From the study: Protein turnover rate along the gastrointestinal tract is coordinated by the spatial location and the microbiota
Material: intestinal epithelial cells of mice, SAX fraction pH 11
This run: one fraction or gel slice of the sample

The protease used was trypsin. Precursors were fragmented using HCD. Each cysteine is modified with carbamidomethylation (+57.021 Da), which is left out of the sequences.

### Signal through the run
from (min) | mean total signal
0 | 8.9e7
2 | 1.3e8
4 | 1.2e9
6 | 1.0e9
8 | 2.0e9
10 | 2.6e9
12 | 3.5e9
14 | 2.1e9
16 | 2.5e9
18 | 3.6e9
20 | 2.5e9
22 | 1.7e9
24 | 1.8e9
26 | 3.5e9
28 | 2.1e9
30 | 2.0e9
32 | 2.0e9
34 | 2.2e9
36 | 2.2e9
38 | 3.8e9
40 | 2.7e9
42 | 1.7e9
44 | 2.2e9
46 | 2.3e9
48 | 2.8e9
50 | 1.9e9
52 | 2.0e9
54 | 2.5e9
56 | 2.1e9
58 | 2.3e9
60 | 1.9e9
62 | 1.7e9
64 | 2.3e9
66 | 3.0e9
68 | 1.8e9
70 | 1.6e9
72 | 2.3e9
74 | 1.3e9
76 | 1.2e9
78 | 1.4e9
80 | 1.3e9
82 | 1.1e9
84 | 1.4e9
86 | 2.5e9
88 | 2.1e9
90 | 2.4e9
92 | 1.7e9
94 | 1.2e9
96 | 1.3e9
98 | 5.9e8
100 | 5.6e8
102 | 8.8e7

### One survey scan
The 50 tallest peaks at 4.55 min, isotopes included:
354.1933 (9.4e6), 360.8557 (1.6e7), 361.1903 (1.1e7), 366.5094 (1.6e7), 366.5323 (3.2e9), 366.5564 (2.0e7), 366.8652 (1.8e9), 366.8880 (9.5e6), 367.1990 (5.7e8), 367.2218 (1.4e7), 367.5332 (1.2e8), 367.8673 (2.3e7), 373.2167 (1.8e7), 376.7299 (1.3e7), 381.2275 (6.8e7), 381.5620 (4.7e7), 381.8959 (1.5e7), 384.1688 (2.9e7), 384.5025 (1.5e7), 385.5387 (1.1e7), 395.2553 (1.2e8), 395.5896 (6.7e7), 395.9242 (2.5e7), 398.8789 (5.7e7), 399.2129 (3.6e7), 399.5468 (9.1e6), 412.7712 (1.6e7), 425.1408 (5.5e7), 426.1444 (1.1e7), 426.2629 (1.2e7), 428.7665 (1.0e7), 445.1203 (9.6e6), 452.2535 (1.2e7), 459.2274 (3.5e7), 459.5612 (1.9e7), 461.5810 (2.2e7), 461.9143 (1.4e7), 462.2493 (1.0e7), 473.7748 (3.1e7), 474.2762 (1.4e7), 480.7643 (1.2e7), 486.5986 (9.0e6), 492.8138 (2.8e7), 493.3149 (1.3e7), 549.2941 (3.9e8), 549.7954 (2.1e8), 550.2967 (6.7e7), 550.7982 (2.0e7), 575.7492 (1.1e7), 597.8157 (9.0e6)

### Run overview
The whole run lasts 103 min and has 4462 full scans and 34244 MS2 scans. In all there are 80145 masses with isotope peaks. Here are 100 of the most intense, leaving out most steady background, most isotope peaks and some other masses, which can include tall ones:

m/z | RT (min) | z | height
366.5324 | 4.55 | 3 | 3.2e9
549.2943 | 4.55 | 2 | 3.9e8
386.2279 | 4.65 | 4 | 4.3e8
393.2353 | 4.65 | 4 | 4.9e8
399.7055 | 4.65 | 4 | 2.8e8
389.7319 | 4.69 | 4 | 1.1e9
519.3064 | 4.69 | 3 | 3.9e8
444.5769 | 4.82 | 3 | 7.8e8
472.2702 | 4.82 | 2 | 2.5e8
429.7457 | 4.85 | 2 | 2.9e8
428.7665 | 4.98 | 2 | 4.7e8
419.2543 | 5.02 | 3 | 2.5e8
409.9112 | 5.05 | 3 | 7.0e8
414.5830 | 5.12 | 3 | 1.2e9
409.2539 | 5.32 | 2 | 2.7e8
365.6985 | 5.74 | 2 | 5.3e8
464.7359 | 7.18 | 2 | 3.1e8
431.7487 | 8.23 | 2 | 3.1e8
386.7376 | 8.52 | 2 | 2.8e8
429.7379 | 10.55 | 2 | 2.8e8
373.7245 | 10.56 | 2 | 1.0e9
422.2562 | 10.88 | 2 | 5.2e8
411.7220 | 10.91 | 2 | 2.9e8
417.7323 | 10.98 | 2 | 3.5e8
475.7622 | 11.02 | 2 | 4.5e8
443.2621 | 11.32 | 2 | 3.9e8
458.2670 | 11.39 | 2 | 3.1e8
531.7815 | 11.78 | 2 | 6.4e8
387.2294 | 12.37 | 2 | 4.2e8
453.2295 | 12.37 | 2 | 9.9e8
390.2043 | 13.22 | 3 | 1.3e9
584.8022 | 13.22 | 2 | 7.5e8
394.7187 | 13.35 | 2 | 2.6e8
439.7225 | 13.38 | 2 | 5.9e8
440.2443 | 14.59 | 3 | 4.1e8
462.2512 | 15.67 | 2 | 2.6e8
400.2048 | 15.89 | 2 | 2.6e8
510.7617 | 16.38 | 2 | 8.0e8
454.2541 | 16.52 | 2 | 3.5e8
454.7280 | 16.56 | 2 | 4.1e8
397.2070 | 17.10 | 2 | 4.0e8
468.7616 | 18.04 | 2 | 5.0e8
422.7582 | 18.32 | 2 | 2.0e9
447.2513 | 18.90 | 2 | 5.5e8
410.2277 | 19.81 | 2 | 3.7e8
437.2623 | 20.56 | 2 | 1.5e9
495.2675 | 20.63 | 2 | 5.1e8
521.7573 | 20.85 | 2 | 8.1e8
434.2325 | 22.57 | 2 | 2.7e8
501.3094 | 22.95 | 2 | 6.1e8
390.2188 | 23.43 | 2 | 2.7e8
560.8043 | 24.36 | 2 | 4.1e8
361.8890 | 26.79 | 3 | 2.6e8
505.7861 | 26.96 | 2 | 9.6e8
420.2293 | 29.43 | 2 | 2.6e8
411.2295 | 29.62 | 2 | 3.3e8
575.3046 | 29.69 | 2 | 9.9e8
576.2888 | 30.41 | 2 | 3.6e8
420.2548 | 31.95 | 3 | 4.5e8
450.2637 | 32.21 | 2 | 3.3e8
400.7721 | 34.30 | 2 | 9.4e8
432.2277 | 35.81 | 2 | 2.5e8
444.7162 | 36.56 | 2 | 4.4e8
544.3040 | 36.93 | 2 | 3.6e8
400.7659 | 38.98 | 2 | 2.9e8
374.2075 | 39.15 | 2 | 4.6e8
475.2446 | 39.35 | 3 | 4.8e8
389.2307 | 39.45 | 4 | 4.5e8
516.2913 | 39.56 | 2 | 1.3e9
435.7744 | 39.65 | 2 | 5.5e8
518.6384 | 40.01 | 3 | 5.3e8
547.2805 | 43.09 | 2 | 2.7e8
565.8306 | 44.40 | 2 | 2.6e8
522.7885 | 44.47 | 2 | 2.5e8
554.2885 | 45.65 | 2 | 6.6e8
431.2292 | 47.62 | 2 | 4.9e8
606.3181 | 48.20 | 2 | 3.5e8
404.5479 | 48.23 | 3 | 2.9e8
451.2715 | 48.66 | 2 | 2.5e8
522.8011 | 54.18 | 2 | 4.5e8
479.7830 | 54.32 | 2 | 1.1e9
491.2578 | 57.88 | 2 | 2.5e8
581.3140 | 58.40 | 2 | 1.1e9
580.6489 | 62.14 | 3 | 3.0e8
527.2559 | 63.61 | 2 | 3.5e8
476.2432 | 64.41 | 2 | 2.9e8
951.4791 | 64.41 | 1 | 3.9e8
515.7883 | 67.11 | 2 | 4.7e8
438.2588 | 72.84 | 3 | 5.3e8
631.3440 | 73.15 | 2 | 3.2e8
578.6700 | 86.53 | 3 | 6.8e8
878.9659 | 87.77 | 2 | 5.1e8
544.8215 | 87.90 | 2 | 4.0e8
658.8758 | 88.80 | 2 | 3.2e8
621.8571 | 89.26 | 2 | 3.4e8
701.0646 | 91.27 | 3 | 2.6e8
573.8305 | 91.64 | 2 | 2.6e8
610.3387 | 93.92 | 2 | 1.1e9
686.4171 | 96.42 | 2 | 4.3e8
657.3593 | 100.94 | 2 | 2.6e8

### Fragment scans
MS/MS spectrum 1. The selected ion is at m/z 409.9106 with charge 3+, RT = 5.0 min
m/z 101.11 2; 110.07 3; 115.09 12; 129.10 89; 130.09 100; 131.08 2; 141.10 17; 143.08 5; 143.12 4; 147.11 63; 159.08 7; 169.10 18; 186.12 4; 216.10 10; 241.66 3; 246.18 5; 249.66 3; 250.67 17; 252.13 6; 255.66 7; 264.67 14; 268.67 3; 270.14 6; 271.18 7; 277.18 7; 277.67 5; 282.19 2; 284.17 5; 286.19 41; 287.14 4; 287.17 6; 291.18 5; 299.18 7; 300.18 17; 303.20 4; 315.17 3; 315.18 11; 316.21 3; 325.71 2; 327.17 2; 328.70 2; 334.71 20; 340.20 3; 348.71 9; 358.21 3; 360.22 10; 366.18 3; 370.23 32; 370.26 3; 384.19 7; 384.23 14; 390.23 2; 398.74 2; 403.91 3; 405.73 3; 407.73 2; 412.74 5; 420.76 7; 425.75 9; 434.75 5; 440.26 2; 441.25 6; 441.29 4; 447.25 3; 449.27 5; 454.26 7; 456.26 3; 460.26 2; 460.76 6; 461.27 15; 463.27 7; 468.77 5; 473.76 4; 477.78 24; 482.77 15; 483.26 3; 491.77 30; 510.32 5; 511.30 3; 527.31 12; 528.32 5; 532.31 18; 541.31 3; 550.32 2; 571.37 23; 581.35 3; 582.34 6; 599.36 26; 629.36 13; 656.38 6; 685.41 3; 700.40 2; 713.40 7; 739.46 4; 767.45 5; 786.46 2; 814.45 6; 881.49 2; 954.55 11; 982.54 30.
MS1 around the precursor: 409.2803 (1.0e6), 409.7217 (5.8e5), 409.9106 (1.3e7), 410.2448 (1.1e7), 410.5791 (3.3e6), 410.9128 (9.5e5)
Best candidate: AARK(me)SAPATGGVK - very likely
From: Histone H3.2 (H3c2, P84228) (or a close relative)
Interpreted peaks:
- y(1), 147.11
- y(2), 246.18
- y(3), 303.20
- y(4), 360.22
- y(5), 461.27
- y(6), 532.31
- y(7), 629.36
- y(7)(2+), 315.18
- y(8), 700.40
- b(2), 143.08
- b(3), 299.18
- b(4), 441.29
- b(5), 528.32
- b(5)(2+), 264.67
- b(6), 599.36
- b(6)(2+), 300.18
- b(7)(2+), 348.71
- b(8), 767.45
- b(8)(2+), 384.23
- b(9)(2+), 434.75
- b(10)(2+), 463.27
- b(11), 982.54
- b(11)(2+), 491.77
- b(12)(2+), 541.31
- y(1)-18, 129.10
- y(1)-17, 130.09
- b(5)-18, 510.32
- b(5)-17, 511.30
- b(5)-18(2+), 255.66
- b(6)-18, 581.35
- b(6)-17, 582.34
- b(6)-18(2+), 291.18
- b(7)-17(2+), 340.20
- b(9)-18(2+), 425.75
- b(10)-18(2+), 454.26
- b(11)-18(2+), 482.77
- b(11)-17(2+), 483.26
- a(2), 115.09
- a(6), 571.37
- a(8), 739.46
- a(11), 954.55
- precursor-18(3+), 403.91
- internal SA-28, 131.08
- internal AP-28, 141.10
- internal SA, 159.08
- internal AP, 169.10
- internal TGG, 216.10
- internal PAT-18, 252.13
- internal PAT, 270.14
- internal ATGG, 287.14
- internal TGGV, 315.17
- internal SAPA, 327.17
- internal ARK(me), 370.26
- internal PATGG, 384.19
- immonium K, 101.11

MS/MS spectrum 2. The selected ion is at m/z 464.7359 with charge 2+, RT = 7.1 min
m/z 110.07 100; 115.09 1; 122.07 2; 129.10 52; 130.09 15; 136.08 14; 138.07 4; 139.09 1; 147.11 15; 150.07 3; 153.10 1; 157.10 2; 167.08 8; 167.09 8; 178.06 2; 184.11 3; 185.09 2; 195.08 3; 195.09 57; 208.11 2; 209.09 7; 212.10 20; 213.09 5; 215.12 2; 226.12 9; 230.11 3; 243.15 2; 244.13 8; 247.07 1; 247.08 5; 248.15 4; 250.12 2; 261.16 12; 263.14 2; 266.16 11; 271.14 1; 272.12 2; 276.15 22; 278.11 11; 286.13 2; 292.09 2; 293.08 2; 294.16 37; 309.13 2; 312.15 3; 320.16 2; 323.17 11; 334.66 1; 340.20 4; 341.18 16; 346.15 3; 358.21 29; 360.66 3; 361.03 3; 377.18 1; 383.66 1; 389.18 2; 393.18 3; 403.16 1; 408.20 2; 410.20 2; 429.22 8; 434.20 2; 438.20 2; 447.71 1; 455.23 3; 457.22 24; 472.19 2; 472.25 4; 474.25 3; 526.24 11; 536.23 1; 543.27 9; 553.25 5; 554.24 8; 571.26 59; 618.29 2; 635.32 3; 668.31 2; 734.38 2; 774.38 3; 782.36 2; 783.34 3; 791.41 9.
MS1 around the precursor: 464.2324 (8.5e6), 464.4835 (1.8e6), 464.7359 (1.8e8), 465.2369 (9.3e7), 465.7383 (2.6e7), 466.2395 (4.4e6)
Best candidate: HGVYNPNK - near certain
From: Malate dehydrogenase, mitochondrial (Mdh2, P08249)
Interpreted peaks:
- y(1), 147.11
- y(2), 261.16
- y(3), 358.21
- y(4), 472.25
- y(5), 635.32
- y(6), 734.38
- y(7), 791.41
- b(2), 195.09
- b(3), 294.16
- b(4), 457.22
- b(5), 571.26
- b(5)(2+), 286.13
- b(6), 668.31
- b(6)(2+), 334.66
- b(7), 782.36
- y(1)-18, 129.10
- y(1)-17, 130.09
- y(2)-18, 243.15
- y(2)-17, 244.13
- y(3)-18, 340.20
- y(3)-17, 341.18
- y(4)-17, 455.23
- y(5)-17, 618.29
- y(7)-17, 774.38
- b(3)-18, 276.15
- b(5)-18, 553.25
- b(5)-17, 554.24
- a(2), 167.09
- a(3), 266.16
- a(4), 429.22
- a(5), 543.27
- internal GV, 157.10
- internal NP-28, 184.11
- internal NP, 212.10
- internal YN-28, 250.12
- internal VY, 263.14
- internal YN, 278.11
- internal GVY, 320.16
- internal VYN, 377.18
- internal GVYN, 434.20
- immonium H, 110.07
- immonium Y, 136.08

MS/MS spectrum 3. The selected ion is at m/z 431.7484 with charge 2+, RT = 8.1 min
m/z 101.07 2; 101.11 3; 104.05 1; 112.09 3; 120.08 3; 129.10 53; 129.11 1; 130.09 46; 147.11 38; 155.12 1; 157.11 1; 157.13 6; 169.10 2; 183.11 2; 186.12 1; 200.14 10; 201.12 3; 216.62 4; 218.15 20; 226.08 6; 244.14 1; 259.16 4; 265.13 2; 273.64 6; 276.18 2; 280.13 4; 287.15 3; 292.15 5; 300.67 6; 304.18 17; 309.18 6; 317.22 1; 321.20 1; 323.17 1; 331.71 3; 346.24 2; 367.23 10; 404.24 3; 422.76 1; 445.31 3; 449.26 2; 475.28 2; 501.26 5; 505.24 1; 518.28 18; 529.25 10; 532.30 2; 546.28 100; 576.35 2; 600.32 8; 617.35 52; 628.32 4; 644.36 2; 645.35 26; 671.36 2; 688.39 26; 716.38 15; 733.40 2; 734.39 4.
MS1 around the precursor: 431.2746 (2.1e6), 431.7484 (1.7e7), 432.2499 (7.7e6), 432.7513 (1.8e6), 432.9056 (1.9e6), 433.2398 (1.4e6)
Best candidate: RFQNVAK - very likely
From: Endoplasmin (Hsp90b1, P08113)
Interpreted peaks:
- y(1), 147.11
- y(2), 218.15
- y(3), 317.22
- b(2), 304.18
- b(4), 546.28
- b(4)(2+), 273.64
- b(5), 645.35
- b(5)(2+), 323.17
- b(6), 716.38
- y(1)-18, 129.10
- y(1)-17, 130.09
- y(2)-18, 200.14
- y(2)-17, 201.12
- b(2)-17, 287.15
- b(4)-17, 529.25
- b(4)-17(2+), 265.13
- b(5)-17, 628.32
- a(2), 276.18
- a(3), 404.24
- a(4), 518.28
- a(5), 617.35
- a(6), 688.39
- immonium Q, 101.07
- immonium K, 101.11
- immonium R-17, 112.09
- immonium F, 120.08

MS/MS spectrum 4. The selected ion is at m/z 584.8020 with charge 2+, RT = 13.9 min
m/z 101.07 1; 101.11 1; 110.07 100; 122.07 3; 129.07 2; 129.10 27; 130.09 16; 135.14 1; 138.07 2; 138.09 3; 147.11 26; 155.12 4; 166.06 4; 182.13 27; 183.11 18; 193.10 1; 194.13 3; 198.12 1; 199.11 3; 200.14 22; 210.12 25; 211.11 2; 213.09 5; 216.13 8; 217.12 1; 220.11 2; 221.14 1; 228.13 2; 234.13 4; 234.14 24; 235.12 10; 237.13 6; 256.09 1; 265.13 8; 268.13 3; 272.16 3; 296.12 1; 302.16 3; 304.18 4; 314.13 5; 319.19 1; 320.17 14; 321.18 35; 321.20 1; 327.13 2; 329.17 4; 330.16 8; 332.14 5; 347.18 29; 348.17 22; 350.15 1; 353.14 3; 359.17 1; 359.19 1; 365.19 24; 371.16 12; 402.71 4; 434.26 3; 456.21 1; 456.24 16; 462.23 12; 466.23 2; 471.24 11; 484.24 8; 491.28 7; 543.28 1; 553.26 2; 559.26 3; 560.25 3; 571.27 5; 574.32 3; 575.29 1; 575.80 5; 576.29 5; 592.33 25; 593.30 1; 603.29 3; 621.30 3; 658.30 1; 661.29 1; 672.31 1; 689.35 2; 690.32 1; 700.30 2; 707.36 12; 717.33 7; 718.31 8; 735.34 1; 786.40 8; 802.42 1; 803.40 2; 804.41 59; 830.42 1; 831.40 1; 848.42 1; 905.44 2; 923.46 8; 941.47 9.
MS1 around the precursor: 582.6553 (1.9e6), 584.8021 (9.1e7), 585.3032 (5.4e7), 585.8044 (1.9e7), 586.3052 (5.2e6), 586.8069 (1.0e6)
Best candidate: QVHPDTGISSK - near certain
From: Histone H2B type 1-F/J/L (H2bc7, P10853) (or a close relative)
Interpreted peaks:
- y(1), 147.11
- y(2), 234.14
- y(3), 321.18
- y(4), 434.26
- y(5), 491.28
- y(6), 592.33
- y(7), 707.36
- y(8), 804.41
- y(8)(2+), 402.71
- y(9), 941.47
- y(9)(2+), 471.24
- b(2), 228.13
- b(3), 365.19
- b(7), 735.34
- b(8), 848.42
- y(1)-18, 129.10
- y(1)-17, 130.09
- y(2)-18, 216.13
- y(2)-17, 217.12
- y(6)-18, 574.32
- y(7)-18, 689.35
- y(8)-18, 786.40
- y(9)-18, 923.46
- y(9)-18(2+), 462.23
- b(2)-18, 210.12
- b(2)-17, 211.11
- b(3)-18, 347.18
- b(3)-17, 348.17
- b(5)-18, 559.26
- b(5)-17, 560.25
- b(6)-17, 661.29
- b(7)-18, 717.33
- b(7)-17, 718.31
- b(7)-18(2+), 359.17
- b(8)-18, 830.42
- b(8)-17, 831.40
- a(1), 101.07
- a(2), 200.14
- precursor-18(2+), 575.80
- precursor-17(2+), 576.29
- internal PD, 213.09
- internal HP, 235.12
- internal VH, 237.13
- internal TGI, 272.16
- internal PDT-18, 296.12
- internal PDT, 314.13
- internal HPD, 350.15
- internal TGIS, 359.19
- internal PDTG, 371.16
- internal PDTGI, 484.24
- internal PDTGIS, 571.27
- immonium K, 101.11
- immonium H, 110.07

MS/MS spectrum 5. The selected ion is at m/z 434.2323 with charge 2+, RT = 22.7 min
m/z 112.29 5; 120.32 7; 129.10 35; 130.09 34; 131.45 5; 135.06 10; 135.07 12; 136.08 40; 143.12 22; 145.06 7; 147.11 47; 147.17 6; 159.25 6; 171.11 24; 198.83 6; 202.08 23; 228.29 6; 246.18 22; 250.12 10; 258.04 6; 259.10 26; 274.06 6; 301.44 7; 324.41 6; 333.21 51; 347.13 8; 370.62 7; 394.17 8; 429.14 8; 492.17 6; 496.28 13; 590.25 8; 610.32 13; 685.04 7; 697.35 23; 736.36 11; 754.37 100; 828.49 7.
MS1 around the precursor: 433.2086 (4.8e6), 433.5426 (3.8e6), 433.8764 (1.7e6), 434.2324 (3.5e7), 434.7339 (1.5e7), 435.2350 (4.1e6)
Best candidate: IGSNYSVK - near certain
From: Sulfide:quinone oxidoreductase, mitochondrial (Sqor, Q9R112)
Interpreted peaks:
- y(1), 147.11
- y(2), 246.18
- y(3), 333.21
- y(4), 496.28
- y(5), 610.32
- y(6), 697.35
- y(7), 754.37
- b(2), 171.11
- y(1)-18, 129.10
- y(1)-17, 130.09
- y(7)-18, 736.36
- a(2), 143.12
- internal GS, 145.06
- internal SN, 202.08
- internal GSN, 259.10
- immonium Y, 136.08

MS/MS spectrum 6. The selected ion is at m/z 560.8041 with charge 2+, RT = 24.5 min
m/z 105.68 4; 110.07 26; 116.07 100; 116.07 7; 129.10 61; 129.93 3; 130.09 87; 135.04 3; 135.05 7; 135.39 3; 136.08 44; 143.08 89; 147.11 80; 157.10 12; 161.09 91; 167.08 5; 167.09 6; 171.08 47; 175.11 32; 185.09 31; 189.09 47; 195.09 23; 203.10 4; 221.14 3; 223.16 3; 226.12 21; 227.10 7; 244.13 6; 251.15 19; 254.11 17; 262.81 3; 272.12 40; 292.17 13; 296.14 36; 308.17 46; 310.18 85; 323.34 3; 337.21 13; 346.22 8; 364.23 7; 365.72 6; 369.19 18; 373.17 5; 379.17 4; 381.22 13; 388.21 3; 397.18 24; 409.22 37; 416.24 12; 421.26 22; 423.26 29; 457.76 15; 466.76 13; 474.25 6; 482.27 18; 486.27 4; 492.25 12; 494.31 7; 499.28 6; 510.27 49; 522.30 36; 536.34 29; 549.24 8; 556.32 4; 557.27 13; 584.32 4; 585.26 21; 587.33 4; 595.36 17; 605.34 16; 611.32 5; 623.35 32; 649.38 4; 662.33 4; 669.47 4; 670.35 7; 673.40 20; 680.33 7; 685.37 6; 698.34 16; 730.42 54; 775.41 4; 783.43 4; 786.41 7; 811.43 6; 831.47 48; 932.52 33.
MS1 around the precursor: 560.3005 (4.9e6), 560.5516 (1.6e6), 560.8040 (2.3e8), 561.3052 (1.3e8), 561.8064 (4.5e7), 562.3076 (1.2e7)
Best candidate: STTTGHLIYK - near certain
From: Elongation factor 1-alpha 1 (Eef1a1, P10126) (or a close relative)
Interpreted peaks:
- y(1), 147.11
- y(2), 310.18
- y(3), 423.26
- y(4), 536.34
- y(5), 673.40
- y(5)(2+), 337.21
- y(6), 730.42
- y(6)(2+), 365.72
- y(7), 831.47
- y(7)(2+), 416.24
- y(8), 932.52
- y(8)(2+), 466.76
- b(2), 189.09
- b(6), 585.26
- b(7), 698.34
- b(8), 811.43
- y(1)-18, 129.10
- y(1)-17, 130.09
- y(2)-18, 292.17
- y(8)-18(2+), 457.76
- b(2)-18, 171.08
- b(3)-18, 272.12
- b(4)-18, 373.17
- b(7)-18, 680.33
- a(2), 161.09
- a(6), 557.27
- a(7), 670.35
- a(8), 783.43
- internal GH-28, 167.09
- internal TT-28, 175.11
- internal TT-18, 185.09
- internal GH, 195.09
- internal TT, 203.10
- internal HL-28, 223.16
- internal HL, 251.15
- internal TGH, 296.14
- internal GHL, 308.17
- internal HLI, 364.23
- internal TTGH, 397.18
- internal TGHL, 409.22
- internal GHLI, 421.26
- immonium H, 110.07
- immonium Y, 136.08

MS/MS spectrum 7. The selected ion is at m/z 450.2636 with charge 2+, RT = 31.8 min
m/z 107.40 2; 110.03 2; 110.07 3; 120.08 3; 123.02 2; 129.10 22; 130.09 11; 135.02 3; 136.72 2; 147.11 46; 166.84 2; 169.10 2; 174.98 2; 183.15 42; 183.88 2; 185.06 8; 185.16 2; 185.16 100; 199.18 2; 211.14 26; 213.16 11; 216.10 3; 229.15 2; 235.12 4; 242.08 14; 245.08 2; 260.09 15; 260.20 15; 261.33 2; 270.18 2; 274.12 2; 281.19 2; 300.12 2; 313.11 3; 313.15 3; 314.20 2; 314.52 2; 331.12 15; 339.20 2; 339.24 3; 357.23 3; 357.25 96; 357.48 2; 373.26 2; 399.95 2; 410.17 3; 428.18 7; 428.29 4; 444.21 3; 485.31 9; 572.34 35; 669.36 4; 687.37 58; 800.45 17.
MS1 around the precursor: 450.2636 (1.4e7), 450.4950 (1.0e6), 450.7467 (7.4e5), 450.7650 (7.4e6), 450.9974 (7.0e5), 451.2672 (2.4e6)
Best candidate: VLDSGAPIK - near certain
From: ATP synthase F(1) complex catalytic subunit beta, mitochondrial (Atp5f1b, P56480)
Interpreted peaks:
- y(1), 147.11
- y(2), 260.20
- y(3), 357.25
- y(4), 428.29
- y(5), 485.31
- y(6), 572.34
- y(7), 687.37
- y(8), 800.45
- b(2), 213.16
- y(1)-18, 129.10
- y(1)-17, 130.09
- y(3)-18, 339.24
- y(7)-18, 669.36
- a(2), 185.16
- internal AP, 169.10
- internal PI-28, 183.15
- internal PI, 211.14
- internal SGA, 216.10
- internal DSG-18, 242.08
- internal DSG, 260.09
- internal SGAP, 313.15
- internal DSGA, 331.12
- internal GAPI, 339.20

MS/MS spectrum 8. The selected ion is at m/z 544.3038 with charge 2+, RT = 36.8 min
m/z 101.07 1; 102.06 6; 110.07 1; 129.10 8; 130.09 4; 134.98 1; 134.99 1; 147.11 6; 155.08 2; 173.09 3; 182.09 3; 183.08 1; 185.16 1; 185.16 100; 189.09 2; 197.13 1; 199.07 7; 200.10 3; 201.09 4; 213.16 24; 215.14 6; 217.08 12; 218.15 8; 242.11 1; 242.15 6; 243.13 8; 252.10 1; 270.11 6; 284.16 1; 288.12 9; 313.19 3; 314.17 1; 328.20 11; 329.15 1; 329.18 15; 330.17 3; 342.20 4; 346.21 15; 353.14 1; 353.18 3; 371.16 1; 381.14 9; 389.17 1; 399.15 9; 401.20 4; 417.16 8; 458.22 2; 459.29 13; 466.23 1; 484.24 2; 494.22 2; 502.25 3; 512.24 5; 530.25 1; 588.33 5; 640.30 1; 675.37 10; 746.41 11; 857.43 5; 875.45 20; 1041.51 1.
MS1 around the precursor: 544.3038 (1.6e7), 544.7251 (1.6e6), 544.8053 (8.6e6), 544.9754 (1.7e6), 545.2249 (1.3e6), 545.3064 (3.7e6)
Best candidate: VIEASEIQAK - near certain
From: Methanethiol oxidase (Selenbp1, P17563) (or a close relative)
Interpreted peaks:
- y(1), 147.11
- y(2), 218.15
- y(3), 346.21
- y(4), 459.29
- y(5), 588.33
- y(6), 675.37
- y(7), 746.41
- y(8), 875.45
- b(2), 213.16
- b(3), 342.20
- y(1)-18, 129.10
- y(1)-17, 130.09
- y(3)-18, 328.20
- y(3)-17, 329.18
- y(8)-18, 857.43
- a(2), 185.16
- internal EA-28, 173.09
- internal EA-18, 183.08
- internal SE-28, 189.09
- internal SE-18, 199.07
- internal QA, 200.10
- internal EA, 201.09
- internal IE-28, 215.14
- internal SE, 217.08
- internal IQ, 242.15
- internal IE, 243.13
- internal EAS-18, 270.11
- internal EAS, 288.12
- internal IQA, 313.19
- internal IEA, 314.17
- internal SEI, 330.17
- internal IEAS, 401.20
- internal EASE, 417.16
- internal SEIQ, 458.22
- immonium Q, 101.07
- immonium E, 102.06

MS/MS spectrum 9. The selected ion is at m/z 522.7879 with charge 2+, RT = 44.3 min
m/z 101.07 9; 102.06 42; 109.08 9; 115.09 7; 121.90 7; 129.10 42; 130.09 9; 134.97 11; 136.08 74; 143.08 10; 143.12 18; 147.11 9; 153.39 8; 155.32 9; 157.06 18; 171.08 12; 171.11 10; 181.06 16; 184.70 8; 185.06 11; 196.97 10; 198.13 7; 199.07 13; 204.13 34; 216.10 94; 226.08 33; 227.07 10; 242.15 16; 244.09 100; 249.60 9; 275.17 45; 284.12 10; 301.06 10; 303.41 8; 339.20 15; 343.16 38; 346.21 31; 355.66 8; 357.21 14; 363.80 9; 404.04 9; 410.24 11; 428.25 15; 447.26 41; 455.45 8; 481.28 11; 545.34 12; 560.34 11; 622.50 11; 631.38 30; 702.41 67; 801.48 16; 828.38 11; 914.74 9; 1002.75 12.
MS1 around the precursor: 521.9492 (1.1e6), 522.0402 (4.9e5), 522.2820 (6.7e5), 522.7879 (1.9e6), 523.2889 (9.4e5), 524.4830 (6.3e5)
Best candidate: NEVAALTAAGK - near certain
From: ATP synthase F(1) complex subunit gamma, mitochondrial (Atp5f1c, Q91VR2)
Interpreted peaks:
- y(1), 147.11
- y(2), 204.13
- y(3), 275.17
- y(4), 346.21
- y(5), 447.26
- y(6), 560.34
- y(7), 631.38
- y(8), 702.41
- y(9), 801.48
- b(2), 244.09
- b(3), 343.16
- y(1)-18, 129.10
- y(1)-17, 130.09
- b(2)-18, 226.08
- b(2)-17, 227.07
- a(2), 216.10
- internal AA-28, 115.09
- internal AA, 143.08
- internal VA-28, 143.12
- internal VA, 171.11
- internal VAA, 242.15
- internal AALT, 357.21
- immonium E, 102.06

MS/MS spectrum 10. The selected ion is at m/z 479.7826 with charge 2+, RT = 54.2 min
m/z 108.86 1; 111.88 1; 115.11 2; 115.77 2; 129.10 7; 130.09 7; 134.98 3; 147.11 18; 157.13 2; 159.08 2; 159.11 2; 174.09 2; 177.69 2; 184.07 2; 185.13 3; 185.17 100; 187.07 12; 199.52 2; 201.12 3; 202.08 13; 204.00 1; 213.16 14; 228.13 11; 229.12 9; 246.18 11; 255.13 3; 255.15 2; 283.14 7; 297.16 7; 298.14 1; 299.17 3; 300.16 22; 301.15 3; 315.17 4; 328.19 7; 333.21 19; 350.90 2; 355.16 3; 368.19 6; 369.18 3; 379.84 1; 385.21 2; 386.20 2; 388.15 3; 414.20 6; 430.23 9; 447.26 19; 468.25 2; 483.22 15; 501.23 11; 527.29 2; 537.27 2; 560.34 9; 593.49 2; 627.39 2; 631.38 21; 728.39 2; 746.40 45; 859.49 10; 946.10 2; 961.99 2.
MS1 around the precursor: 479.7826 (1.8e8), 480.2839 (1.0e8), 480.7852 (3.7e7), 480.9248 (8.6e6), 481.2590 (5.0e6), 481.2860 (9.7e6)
Best candidate: VLDALNSVK - near certain
From: Carbonic anhydrase 1 (Ca1, P13634)
Interpreted peaks:
- y(1), 147.11
- y(2), 246.18
- y(3), 333.21
- y(4), 447.26
- y(5), 560.34
- y(6), 631.38
- y(7), 746.40
- y(8), 859.49
- b(2), 213.16
- b(3), 328.19
- y(1)-18, 129.10
- y(1)-17, 130.09
- y(4)-17, 430.23
- y(7)-18, 728.39
- a(2), 185.17
- internal AL-28, 157.13
- internal DA-28, 159.08
- internal NS-28, 174.09
- internal NS-18, 184.07
- internal AL, 185.13
- internal DA, 187.07
- internal LD-28, 201.12
- internal NS, 202.08
- internal LN, 228.13
- internal LD, 229.12
- internal NSV-18, 283.14
- internal LNS-18, 297.16
- internal ALN, 299.17
- internal LDA, 300.16
- internal NSV, 301.15
- internal LNS, 315.17
- internal ALNS, 386.20
- internal DALN, 414.20

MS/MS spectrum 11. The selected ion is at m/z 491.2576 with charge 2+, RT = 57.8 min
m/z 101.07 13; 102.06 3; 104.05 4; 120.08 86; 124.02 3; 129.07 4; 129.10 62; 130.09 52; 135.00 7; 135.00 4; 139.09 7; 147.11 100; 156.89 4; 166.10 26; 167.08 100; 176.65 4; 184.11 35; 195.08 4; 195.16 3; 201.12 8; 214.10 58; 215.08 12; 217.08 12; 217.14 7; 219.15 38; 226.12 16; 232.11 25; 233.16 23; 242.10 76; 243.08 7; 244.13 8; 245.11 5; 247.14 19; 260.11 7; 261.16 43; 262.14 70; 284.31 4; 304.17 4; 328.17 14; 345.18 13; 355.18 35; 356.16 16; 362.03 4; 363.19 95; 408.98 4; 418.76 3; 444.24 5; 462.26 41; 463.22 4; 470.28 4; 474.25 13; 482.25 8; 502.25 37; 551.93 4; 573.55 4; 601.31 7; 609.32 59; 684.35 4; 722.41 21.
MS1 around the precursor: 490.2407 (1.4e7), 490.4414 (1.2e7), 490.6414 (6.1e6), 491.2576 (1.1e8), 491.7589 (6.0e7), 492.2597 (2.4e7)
Best candidate: QMIFVTDK - near certain
From: Zymogen granule membrane protein 16 (Zg16, Q8K0C5)
Interpreted peaks:
- y(1), 147.11
- y(2), 262.14
- y(3), 363.19
- y(4), 462.26
- y(5), 609.32
- y(6), 722.41
- b(2), 260.11
- y(1)-18, 129.10
- y(1)-17, 130.09
- y(2)-18, 244.13
- y(2)-17, 245.11
- y(3)-18, 345.18
- y(4)-18, 444.24
- b(2)-18, 242.10
- b(2)-17, 243.08
- b(3)-18, 355.18
- b(3)-17, 356.16
- b(4)-18, 502.25
- b(5)-18, 601.31
- a(1), 101.07
- a(2), 232.11
- precursor-18(2+), 482.25
- internal VT, 201.12
- internal TD, 217.08
- internal FV-28, 219.15
- internal IF-28, 233.16
- internal FV, 247.14
- internal IF, 261.16
- internal FVTD, 463.22
- immonium M, 104.05
- immonium F, 120.08

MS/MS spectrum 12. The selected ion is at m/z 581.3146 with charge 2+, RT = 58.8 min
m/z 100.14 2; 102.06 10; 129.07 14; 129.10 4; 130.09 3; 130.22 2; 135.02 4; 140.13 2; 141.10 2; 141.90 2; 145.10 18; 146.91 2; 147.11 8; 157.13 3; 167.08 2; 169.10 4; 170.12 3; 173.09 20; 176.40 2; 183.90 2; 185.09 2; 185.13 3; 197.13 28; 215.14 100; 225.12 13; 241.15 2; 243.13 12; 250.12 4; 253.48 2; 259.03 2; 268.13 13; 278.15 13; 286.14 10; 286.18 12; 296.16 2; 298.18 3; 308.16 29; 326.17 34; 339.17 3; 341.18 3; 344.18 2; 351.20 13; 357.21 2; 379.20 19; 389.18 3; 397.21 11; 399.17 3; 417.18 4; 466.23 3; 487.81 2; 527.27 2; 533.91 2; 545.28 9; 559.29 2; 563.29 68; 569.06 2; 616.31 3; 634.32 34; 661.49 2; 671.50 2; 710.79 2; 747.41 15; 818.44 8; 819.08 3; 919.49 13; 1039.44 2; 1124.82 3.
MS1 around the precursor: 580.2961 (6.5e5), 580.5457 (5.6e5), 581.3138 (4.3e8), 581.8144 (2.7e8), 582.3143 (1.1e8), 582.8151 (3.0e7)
Best candidate: EITALAPSTMK - near certain
From: Actin, cytoplasmic 1 (Actb, P60710) (or a close relative)
Interpreted peaks:
- y(1), 147.11
- y(2), 278.15
- y(3), 379.20
- y(4), 466.23
- y(5), 563.29
- y(6), 634.32
- y(7), 747.41
- y(8), 818.44
- y(9), 919.49
- b(2), 243.13
- b(3), 344.18
- y(1)-18, 129.10
- y(1)-17, 130.09
- y(5)-18, 545.28
- y(6)-18, 616.31
- b(2)-18, 225.12
- b(3)-18, 326.17
- b(4)-18, 397.21
- a(1), 102.06
- a(2), 215.14
- internal AP-28, 141.10
- internal TA-28, 145.10
- internal AL-28, 157.13
- internal PS-18, 167.08
- internal AP, 169.10
- internal TA, 173.09
- internal PS, 185.09
- internal AL, 185.13
- internal PST-18, 268.13
- internal PST, 286.14
- internal ITA, 286.18
- internal TALA, 357.21
- internal PSTM, 417.18

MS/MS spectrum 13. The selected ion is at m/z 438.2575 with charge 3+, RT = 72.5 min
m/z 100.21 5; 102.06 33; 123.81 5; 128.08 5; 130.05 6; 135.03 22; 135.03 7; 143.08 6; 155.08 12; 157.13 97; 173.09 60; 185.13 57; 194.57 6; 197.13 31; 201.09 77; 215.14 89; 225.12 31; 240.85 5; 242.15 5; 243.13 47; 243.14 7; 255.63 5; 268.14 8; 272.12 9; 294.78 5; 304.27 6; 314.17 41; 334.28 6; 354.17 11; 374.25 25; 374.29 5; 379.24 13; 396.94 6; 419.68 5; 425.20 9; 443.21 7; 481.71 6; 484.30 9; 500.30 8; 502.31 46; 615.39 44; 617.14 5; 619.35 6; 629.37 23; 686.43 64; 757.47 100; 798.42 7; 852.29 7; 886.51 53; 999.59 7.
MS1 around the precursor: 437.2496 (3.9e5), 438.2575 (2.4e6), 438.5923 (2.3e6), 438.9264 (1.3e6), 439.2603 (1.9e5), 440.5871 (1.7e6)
Best candidate: LAELEAALQRAK - near certain
From: Keratin, type II cytoskeletal 8 (Krt8, P11679) (or a close relative)
Interpreted peaks:
- y(3), 374.25
- y(4), 502.31
- y(5), 615.39
- y(6), 686.43
- y(7), 757.47
- y(7)(2+), 379.24
- y(8), 886.51
- y(9), 999.59
- y(9)(2+), 500.30
- b(2), 185.13
- b(3), 314.17
- y(4)-18, 484.30
- y(4)-17(2+), 243.14
- a(2), 157.13
- internal AA, 143.08
- internal AE-28, 173.09
- internal AE, 201.09
- internal EL-28, 215.14
- internal EL-18, 225.12
- internal LQ, 242.15
- internal EL, 243.13
- internal EAA, 272.12
- internal AELE, 443.21
- immonium E, 102.06

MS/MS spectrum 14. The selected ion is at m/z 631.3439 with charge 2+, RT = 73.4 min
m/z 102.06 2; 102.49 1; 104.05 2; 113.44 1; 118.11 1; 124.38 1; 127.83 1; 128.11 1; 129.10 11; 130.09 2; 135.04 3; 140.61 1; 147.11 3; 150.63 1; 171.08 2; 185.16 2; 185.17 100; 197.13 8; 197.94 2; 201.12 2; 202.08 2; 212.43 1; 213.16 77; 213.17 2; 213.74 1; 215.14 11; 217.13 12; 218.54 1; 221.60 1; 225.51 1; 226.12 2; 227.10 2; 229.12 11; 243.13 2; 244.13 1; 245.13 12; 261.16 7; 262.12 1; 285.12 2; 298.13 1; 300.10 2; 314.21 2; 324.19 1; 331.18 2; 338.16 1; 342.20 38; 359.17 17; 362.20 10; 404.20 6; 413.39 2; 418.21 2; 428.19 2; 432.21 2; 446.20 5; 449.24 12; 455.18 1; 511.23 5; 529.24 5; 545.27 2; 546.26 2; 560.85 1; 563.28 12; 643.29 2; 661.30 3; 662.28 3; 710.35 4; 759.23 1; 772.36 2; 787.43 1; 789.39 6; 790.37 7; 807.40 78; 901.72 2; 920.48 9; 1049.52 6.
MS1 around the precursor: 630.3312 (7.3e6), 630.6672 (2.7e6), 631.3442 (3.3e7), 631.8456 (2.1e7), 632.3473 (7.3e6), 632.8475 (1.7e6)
Best candidate: IVEIPFNSTNK - near certain
From: Sodium/potassium-transporting ATPase subunit alpha-1 (Atp1a1, Q8VDN2)
Interpreted peaks:
- y(1), 147.11
- y(2), 261.16
- y(3), 362.20
- y(4), 449.24
- y(5), 563.28
- y(6), 710.35
- y(7), 807.40
- y(7)(2+), 404.20
- y(8), 920.48
- y(9), 1049.52
- b(2), 213.16
- b(3), 342.20
- y(1)-18, 129.10
- y(1)-17, 130.09
- y(2)-17, 244.13
- y(4)-17, 432.21
- y(5)-18, 545.27
- y(5)-17, 546.26
- y(7)-18, 789.39
- y(7)-17, 790.37
- b(3)-18, 324.19
- a(2), 185.17
- a(3), 314.21
- internal VE-28, 201.12
- internal NS, 202.08
- internal EI-28, 215.14
- internal PF-28, 217.13
- internal VE, 229.12
- internal EI, 243.13
- internal PF, 245.13
- internal FN, 262.12
- internal PFN, 359.17
- internal PFNS, 446.20
- internal PFNSTN, 661.30
- immonium E, 102.06

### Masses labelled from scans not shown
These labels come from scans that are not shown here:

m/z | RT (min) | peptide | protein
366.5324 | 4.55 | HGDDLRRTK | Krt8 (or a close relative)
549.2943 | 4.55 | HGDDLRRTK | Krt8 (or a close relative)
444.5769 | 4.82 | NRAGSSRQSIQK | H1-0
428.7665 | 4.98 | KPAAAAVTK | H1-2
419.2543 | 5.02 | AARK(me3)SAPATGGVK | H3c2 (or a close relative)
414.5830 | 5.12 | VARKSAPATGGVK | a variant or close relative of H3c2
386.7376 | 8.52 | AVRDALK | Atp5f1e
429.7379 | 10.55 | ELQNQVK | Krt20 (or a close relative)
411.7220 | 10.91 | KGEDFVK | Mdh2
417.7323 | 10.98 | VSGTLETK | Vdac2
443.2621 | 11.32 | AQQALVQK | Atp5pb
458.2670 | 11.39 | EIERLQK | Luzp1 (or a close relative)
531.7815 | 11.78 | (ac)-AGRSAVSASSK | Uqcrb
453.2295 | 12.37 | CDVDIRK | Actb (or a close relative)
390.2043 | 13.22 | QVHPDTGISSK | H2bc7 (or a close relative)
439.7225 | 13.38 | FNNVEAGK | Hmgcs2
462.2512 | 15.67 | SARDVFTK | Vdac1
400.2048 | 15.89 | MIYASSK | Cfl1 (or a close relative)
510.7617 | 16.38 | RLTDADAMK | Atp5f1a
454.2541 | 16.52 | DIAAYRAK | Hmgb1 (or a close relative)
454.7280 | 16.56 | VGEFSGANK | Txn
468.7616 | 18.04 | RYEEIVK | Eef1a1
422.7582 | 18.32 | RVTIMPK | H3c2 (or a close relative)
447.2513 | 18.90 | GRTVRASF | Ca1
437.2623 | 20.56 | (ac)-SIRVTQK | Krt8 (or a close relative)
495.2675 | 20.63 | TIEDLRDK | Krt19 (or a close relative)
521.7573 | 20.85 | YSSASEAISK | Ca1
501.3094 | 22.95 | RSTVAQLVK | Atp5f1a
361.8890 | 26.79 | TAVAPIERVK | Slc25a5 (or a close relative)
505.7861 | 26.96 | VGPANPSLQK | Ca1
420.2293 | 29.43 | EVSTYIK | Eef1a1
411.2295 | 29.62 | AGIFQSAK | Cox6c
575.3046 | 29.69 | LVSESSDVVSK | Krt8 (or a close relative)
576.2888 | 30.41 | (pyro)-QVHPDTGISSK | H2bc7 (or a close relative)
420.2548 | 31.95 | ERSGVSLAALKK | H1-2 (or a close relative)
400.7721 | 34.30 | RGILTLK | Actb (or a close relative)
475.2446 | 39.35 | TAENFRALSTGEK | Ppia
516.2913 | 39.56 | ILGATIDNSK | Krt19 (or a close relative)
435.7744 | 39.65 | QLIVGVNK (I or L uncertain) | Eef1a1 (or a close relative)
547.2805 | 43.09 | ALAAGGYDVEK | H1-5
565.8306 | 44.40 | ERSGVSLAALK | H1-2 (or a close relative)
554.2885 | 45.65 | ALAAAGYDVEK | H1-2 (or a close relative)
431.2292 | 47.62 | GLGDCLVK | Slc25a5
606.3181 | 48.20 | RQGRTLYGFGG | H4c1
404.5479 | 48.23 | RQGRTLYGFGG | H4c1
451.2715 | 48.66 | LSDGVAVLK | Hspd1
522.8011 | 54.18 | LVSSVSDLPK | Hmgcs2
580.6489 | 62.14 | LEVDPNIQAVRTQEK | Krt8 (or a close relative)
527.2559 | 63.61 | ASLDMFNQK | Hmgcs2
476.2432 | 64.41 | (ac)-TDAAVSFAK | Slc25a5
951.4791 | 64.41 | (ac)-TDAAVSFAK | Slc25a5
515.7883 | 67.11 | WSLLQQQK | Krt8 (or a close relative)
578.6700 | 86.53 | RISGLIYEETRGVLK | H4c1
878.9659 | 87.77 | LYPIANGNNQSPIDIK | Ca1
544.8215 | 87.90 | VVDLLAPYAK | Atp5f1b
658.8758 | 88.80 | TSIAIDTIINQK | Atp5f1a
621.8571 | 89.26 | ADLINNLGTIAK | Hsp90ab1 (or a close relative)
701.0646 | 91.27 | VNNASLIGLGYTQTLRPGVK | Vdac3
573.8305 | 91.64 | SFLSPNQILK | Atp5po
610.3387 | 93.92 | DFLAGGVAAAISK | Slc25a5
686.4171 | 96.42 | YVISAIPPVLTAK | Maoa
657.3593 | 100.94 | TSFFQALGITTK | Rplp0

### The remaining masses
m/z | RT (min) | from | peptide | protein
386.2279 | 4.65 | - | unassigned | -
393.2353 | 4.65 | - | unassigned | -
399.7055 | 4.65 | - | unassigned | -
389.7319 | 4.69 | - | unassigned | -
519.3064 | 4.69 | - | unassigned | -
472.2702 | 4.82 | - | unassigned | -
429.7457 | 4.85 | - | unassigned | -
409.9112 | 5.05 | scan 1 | AARK(me)SAPATGGVK | H3c2 (or a close relative)
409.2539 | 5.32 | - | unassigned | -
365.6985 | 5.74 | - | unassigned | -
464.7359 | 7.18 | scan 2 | HGVYNPNK | Mdh2
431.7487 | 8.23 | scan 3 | RFQNVAK | Hsp90b1
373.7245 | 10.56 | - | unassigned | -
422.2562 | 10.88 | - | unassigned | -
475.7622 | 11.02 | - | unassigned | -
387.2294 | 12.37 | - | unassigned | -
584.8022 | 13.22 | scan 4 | QVHPDTGISSK | H2bc7 (or a close relative)
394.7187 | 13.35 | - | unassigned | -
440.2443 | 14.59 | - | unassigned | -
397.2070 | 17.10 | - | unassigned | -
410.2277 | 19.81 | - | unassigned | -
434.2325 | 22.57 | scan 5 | IGSNYSVK | Sqor
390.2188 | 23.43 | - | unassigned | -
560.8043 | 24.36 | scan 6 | STTTGHLIYK | Eef1a1 (or a close relative)
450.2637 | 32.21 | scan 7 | VLDSGAPIK | Atp5f1b
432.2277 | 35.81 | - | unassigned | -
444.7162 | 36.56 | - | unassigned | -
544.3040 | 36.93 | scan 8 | VIEASEIQAK | Selenbp1 (or a close relative)
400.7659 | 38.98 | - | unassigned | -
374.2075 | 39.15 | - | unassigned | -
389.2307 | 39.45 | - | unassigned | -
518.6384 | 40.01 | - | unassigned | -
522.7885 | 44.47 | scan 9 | NEVAALTAAGK | Atp5f1c
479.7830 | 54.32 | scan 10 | VLDALNSVK | Ca1
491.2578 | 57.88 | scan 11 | QMIFVTDK | Zg16
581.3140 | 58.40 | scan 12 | EITALAPSTMK | Actb (or a close relative)
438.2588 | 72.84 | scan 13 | LAELEAALQRAK | Krt8 (or a close relative)
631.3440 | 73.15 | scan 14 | IVEIPFNSTNK | Atp1a1

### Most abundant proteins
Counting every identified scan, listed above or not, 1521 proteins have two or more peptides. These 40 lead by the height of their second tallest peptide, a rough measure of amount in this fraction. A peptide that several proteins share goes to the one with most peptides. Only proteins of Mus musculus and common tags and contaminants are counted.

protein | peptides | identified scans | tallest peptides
Histone H3.2 (H3c2, P84228) (or a close relative) | 5 | 15 | 2.0e9 1.2e9 1.0e9
Keratin, type II cytoskeletal 8 (Krt8, P11679) | 17 | 50 | 1.5e9 9.9e8 5.3e8
Actin, cytoplasmic 1 (Actb, P60710) (or a close relative) | 9 | 26 | 1.1e9 9.9e8 9.4e8
Carbonic anhydrase 1 (Ca1, P13634) | 10 | 37 | 1.1e9 9.6e8 8.1e8
Histone H1.2 (H1-2, P15864) | 17 | 29 | 6.9e8 6.7e8 6.6e8
ATP synthase F(1) complex subunit alpha, mitochondrial (Atp5f1a, Q03265) | 6 | 12 | 8.0e8 6.1e8 3.2e8
Keratin, type I cytoskeletal 19 (Krt19, P19001) | 15 | 73 | 1.3e9 5.1e8 2.4e8
Elongation factor 1-alpha 1 (Eef1a1, P10126) | 10 | 20 | 5.5e8 5.0e8 4.1e8
ADP/ATP translocase 2 (Slc25a5, P51881) | 9 | 21 | 1.1e9 4.9e8 2.9e8
Hydroxymethylglutaryl-CoA synthase, mitochondrial (Hmgcs2, P54869) | 10 | 17 | 5.9e8 4.5e8 3.5e8
ATP synthase F(1) complex catalytic subunit beta, mitochondrial (Atp5f1b, P56480) | 5 | 10 | 4.0e8 3.7e8 3.3e8
Histone H4 (H4c1, P62806) | 6 | 26 | 6.8e8 3.5e8 6.4e7
Malate dehydrogenase, mitochondrial (Mdh2, P08249) | 10 | 23 | 3.1e8 2.9e8 2.0e8
Sulfide:quinone oxidoreductase, mitochondrial (Sqor, Q9R112) | 8 | 15 | 3.9e8 2.7e8 5.1e7
Stress-70 protein, mitochondrial (Hspa9, P38647) | 21 | 43 | 2.4e8 2.3e8 1.1e8
60 kDa heat shock protein, mitochondrial (Hspd1, P63038) | 18 | 30 | 2.5e8 2.3e8 2.1e8
Sodium/potassium-transporting ATPase subunit alpha-1 (Atp1a1, Q8VDN2) | 17 | 51 | 3.2e8 2.1e8 1.6e8
Heat shock protein HSP 90-beta (Hsp90ab1, P11499) | 13 | 25 | 3.4e8 2.1e8 8.8e7
Glyceraldehyde-3-phosphate dehydrogenase (Gapdh, P16858) | 6 | 16 | 2.1e8 2.1e8 5.1e7
ATP synthase peripheral stalk subunit OSCP, mitochondrial (Atp5po, Q9DB20) | 7 | 8 | 2.6e8 2.1e8 2.0e8
Keratin, type I cytoskeletal 20 (Krt20, Q9D312) | 10 | 22 | 2.8e8 2.0e8 2.0e8
Non-selective voltage-gated ion channel VDAC2 (Vdac2, Q60930) | 11 | 27 | 3.5e8 1.9e8 1.8e8
ATP synthase peripheral stalk subunit b, mitochondrial (Atp5pb, Q9CQQ7) | 6 | 9 | 3.9e8 1.9e8 8.5e7
Cytochrome b-c1 complex subunit 2, mitochondrial (Uqcrc2, Q9DB77) | 7 | 23 | 1.9e8 1.8e8 1.3e8
Cytochrome c, somatic (Cycs, P62897) | 6 | 10 | 3.7e8 1.8e8 8.4e7
ATP synthase F(1) complex subunit gamma, mitochondrial (Atp5f1c, Q91VR2) | 4 | 9 | 2.5e8 1.8e8 1.6e7
Myosin-9 (Myh9, Q8VDD5) | 42 | 65 | 2.1e8 1.7e8 1.3e8
Histone H1.5 (H1-5, P43276) | 10 | 22 | 2.7e8 1.7e8 8.5e7
Succinate--CoA ligase [GDP-forming] subunit beta, mitochondrial (Suclg2, Q9Z2I8) | 11 | 13 | 1.8e8 1.7e8 8.1e7
Mucin-2 (Muc2, Q80Z19) | 35 | 57 | 2.2e8 1.5e8 1.5e8
Protein disulfide-isomerase A3 (Pdia3, P27773) | 18 | 42 | 1.5e8 1.5e8 1.3e8
Non-selective voltage-gated ion channel VDAC3 (Vdac3, Q60931) | 11 | 22 | 2.6e8 1.5e8 1.4e8
Heterogeneous nuclear ribonucleoprotein U (Hnrnpu, Q8VEK3) | 14 | 21 | 2.1e8 1.5e8 1.3e8
Aldehyde dehydrogenase X, mitochondrial (Aldh1b1, Q9CZS1) | 9 | 13 | 1.8e8 1.5e8 4.4e7
Protein disulfide-isomerase (P4hb, P09103) | 17 | 28 | 2.0e8 1.4e8 1.0e8
Peptidyl-prolyl cis-trans isomerase B (Ppib, P24369) | 9 | 14 | 1.7e8 1.4e8 3.4e7
Electron transfer flavoprotein subunit beta (Etfb, Q9DCW4) | 8 | 12 | 1.5e8 1.4e8 1.1e8
Annexin A2 (Anxa2, P07356) | 5 | 5 | 1.8e8 1.4e8 5.2e7
Endoplasmic reticulum chaperone BiP (Hspa5, P20029) | 19 | 33 | 1.6e8 1.3e8 9.2e7
Non-selective voltage-gated ion channel VDAC1 (Vdac1, Q60932) | 12 | 28 | 2.6e8 1.3e8 9.3e7